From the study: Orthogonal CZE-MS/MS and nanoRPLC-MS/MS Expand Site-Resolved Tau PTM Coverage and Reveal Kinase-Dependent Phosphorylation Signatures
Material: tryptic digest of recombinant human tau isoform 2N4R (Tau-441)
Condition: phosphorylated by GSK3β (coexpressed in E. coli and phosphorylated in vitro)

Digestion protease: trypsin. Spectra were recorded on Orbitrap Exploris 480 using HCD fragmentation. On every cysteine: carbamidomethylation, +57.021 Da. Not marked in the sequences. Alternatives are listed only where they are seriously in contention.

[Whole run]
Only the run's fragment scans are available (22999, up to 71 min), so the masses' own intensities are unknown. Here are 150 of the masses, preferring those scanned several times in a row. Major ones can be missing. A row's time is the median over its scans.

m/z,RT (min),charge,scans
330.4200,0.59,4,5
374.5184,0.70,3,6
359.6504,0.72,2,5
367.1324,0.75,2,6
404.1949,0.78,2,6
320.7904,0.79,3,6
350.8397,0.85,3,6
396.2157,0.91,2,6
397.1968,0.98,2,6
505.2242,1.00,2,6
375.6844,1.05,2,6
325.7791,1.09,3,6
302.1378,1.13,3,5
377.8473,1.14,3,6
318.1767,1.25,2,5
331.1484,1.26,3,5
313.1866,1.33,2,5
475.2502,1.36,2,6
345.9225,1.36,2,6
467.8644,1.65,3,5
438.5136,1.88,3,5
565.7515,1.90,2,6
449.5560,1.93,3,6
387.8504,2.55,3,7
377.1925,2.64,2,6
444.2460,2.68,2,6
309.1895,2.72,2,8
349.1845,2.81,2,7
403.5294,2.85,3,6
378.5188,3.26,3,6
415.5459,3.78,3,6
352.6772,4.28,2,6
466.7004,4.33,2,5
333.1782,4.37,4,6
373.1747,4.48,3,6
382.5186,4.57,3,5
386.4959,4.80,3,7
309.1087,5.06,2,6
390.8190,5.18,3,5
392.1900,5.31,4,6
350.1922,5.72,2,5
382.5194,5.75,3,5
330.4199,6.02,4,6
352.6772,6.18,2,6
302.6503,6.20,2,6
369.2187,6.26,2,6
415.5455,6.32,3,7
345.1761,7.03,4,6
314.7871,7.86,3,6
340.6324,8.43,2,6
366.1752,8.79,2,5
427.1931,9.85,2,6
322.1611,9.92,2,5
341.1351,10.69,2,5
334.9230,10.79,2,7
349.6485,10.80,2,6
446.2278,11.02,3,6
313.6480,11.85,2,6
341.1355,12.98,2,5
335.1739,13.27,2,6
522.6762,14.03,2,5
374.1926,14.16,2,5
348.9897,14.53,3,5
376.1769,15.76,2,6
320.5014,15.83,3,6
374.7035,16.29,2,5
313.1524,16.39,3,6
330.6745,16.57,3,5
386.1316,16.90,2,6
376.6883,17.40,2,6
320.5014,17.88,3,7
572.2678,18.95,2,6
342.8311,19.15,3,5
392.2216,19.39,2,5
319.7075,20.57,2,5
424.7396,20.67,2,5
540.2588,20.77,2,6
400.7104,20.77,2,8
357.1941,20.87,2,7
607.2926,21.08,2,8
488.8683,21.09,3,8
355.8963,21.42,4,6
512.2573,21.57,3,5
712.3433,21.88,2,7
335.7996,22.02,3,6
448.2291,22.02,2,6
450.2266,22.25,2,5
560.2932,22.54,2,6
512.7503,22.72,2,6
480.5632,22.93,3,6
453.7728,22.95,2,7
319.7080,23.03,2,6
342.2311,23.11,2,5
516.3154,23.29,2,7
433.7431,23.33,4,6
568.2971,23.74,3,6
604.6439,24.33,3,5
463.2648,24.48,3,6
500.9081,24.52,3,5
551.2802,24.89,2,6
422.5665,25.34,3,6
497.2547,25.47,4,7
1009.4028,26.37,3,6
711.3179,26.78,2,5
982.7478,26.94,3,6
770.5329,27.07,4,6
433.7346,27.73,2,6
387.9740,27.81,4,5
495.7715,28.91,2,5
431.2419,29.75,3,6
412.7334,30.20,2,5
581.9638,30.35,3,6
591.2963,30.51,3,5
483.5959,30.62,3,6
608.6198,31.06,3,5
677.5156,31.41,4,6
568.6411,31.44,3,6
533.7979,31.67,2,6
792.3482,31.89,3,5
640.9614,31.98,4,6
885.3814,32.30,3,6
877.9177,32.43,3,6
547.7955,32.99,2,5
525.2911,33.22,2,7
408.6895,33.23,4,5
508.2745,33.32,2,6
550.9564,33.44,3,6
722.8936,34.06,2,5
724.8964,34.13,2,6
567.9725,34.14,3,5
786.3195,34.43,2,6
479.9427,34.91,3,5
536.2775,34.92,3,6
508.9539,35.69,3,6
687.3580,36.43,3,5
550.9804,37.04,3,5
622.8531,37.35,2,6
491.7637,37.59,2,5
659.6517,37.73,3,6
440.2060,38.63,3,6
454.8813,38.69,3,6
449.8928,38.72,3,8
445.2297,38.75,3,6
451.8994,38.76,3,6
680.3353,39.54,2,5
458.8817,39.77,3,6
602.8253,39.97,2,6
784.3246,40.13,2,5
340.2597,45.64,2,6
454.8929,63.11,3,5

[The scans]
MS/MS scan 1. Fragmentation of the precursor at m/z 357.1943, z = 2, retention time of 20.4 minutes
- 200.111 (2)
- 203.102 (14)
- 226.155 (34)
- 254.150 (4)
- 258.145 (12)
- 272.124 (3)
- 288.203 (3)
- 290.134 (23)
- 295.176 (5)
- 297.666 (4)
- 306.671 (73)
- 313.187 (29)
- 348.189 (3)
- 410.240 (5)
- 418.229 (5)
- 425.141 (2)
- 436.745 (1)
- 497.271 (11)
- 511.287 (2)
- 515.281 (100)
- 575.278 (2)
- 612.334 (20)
What it could be:
#1 TPPSSPK (prob. 95%)
Source protein: AP2-associated protein kinase 1 (AAK1, Q2M2I8) (or a close relative)
Assignments: 418.229 [y4], 515.281 [y5 +P], 258.145 [y5^2+], 612.334 [y6 +P], 306.671 [y6^2+], 226.155 [y2-18], 313.187 [y3-18], 497.271 [y5-18], 297.666 [y6-18^2+], 348.189 [prec-18^2+], 272.124 [internal PSS]

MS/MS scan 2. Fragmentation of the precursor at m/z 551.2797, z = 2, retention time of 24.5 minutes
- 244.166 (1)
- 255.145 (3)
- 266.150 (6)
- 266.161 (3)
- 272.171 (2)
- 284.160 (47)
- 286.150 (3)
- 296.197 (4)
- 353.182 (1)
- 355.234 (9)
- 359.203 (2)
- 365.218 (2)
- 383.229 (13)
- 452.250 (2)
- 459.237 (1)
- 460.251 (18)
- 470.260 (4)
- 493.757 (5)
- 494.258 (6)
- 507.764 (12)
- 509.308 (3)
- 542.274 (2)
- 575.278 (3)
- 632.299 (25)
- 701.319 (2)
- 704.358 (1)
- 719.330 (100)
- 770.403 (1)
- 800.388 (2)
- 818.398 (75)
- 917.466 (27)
What it could be:
#1 SPVVSGDTSPR (prob. 99%)
Source protein: Microtubule-associated protein tau (MAPT, P10636)
Assignments: 272.171 [y2 +PR], 359.203 [y3 +S], 460.251 [y4 +T], 575.278 [y5 +D], 632.299 [y6 +G], 719.330 [y7 +S], 818.398 [y8 +V], 917.466 [y9 +V], 459.237 [y9^2+], 507.764 [y10^2+ +P], 284.160 [b3 +SPV], 383.229 [b4 +V], 470.260 [b5 +S], 255.145 [y2-17], 701.319 [y7-18], 800.388 [y8-18], 266.150 [b3-18], 365.218 [b4-18], 452.250 [b5-18], 355.234 [a4], 542.274 [prec-18^2+], 296.197 [internal PVV]

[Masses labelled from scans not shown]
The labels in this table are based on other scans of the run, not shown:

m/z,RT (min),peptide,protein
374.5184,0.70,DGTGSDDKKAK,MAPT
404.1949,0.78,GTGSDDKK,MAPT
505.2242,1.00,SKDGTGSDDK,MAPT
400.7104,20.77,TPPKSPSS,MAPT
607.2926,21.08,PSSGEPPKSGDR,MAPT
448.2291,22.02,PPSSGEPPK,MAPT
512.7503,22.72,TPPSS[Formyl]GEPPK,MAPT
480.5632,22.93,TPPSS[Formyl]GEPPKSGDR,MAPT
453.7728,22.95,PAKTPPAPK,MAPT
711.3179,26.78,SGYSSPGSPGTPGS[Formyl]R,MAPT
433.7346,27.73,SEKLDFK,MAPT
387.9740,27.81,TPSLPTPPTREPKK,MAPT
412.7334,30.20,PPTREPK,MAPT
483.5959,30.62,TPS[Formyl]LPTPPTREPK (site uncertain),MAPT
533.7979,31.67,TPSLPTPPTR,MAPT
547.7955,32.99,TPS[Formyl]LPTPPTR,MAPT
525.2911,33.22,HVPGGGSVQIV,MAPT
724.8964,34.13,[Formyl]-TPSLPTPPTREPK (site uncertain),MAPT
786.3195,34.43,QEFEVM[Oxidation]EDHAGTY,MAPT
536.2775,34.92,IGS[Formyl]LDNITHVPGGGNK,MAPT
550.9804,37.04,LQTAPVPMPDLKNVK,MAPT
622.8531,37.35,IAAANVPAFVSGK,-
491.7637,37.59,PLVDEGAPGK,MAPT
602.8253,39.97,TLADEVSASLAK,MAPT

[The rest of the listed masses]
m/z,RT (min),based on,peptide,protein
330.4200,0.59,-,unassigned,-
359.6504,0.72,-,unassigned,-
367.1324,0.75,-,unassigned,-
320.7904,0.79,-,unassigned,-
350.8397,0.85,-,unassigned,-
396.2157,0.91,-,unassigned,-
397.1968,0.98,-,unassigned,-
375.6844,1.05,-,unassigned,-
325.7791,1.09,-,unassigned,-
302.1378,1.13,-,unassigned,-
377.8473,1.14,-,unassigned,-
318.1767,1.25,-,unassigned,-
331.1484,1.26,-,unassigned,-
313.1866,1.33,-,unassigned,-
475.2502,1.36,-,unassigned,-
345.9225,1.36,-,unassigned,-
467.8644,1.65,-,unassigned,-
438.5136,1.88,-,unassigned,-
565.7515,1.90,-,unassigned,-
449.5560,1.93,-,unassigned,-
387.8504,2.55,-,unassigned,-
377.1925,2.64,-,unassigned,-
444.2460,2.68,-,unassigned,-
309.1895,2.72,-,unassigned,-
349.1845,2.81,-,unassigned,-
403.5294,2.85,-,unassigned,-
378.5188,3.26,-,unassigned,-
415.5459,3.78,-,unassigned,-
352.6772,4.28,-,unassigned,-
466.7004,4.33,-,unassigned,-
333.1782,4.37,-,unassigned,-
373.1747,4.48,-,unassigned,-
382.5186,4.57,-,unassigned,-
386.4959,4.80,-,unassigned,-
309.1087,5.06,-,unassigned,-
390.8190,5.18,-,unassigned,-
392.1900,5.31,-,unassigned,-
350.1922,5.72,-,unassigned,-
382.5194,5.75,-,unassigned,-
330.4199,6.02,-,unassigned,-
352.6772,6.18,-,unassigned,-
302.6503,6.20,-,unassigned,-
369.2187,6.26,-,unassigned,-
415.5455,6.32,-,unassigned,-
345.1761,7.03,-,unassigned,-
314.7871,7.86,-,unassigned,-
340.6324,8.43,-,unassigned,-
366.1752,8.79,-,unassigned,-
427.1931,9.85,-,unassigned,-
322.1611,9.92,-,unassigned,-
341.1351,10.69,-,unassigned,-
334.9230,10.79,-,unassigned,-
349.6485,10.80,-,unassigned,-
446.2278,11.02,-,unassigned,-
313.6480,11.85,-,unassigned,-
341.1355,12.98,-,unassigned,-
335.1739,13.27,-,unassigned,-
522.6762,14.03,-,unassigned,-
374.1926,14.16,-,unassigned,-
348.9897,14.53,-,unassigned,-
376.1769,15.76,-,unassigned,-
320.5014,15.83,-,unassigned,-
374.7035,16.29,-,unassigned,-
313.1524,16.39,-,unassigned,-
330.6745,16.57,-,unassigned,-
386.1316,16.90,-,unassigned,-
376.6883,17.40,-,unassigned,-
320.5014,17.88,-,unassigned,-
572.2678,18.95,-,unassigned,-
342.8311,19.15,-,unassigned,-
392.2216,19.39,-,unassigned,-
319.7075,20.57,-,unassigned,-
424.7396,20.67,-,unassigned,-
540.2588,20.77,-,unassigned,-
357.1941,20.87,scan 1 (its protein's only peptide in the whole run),TPPSSPK,AAK1 (or a close relative) (rests on one peptide)
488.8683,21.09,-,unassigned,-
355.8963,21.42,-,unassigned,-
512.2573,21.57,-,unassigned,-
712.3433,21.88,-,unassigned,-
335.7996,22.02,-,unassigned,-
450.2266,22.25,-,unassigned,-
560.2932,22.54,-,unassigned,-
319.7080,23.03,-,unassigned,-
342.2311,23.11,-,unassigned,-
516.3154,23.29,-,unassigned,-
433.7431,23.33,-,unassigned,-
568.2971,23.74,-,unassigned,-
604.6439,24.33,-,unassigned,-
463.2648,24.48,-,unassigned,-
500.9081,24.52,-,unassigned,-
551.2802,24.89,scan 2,SPVVSGDTSPR,MAPT
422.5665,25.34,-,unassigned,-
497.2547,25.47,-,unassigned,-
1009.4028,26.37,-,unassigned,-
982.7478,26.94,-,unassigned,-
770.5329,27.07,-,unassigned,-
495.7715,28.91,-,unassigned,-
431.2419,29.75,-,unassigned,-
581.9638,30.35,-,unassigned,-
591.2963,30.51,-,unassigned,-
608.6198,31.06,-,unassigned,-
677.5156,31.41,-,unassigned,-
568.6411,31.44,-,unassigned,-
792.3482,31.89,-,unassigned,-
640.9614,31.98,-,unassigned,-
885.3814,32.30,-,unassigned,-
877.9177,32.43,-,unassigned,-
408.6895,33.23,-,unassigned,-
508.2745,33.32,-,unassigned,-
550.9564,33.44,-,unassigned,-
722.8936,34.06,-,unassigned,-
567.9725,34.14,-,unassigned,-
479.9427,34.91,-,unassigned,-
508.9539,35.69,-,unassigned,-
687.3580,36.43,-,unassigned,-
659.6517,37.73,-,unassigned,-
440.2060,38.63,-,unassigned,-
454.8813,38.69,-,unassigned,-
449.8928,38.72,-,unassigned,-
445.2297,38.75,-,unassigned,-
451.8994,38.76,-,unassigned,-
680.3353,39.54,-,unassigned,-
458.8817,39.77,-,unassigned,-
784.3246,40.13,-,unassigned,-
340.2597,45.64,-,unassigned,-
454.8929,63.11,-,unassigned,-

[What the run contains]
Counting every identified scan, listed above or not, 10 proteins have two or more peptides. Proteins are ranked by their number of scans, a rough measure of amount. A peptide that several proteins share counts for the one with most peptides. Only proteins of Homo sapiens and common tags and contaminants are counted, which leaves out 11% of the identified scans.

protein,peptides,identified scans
"Microtubule-associated protein tau (MAPT, P10636)",305,2922
"Keratin, type II cytoskeletal 1 (KRT1, P04264), a common contaminant",26,32
"Lysozyme C (LYZ, P00698, Gallus gallus), a common contaminant",18,32
"Keratin, type I cytoskeletal 10 (KRT10, P13645), a common contaminant",17,22
"Serine protease 1 (PRSS1, P00760, Bos taurus), a common contaminant",12,21
"Keratin, type I cytoskeletal 9 (KRT9, P35527), a common contaminant",9,13
"Keratin, type II cytoskeletal 2 epidermal (KRT2, P35908), a common contaminant",8,9
"Streptavidin (P22629, Streptomyces avidinii), a common contaminant",3,5
"Glycogen synthase kinase-3 beta (GSK3B, P49841)",4,4
"Keratin, type II cytoskeletal 5 (KRT5, P13647), a common contaminant",3,3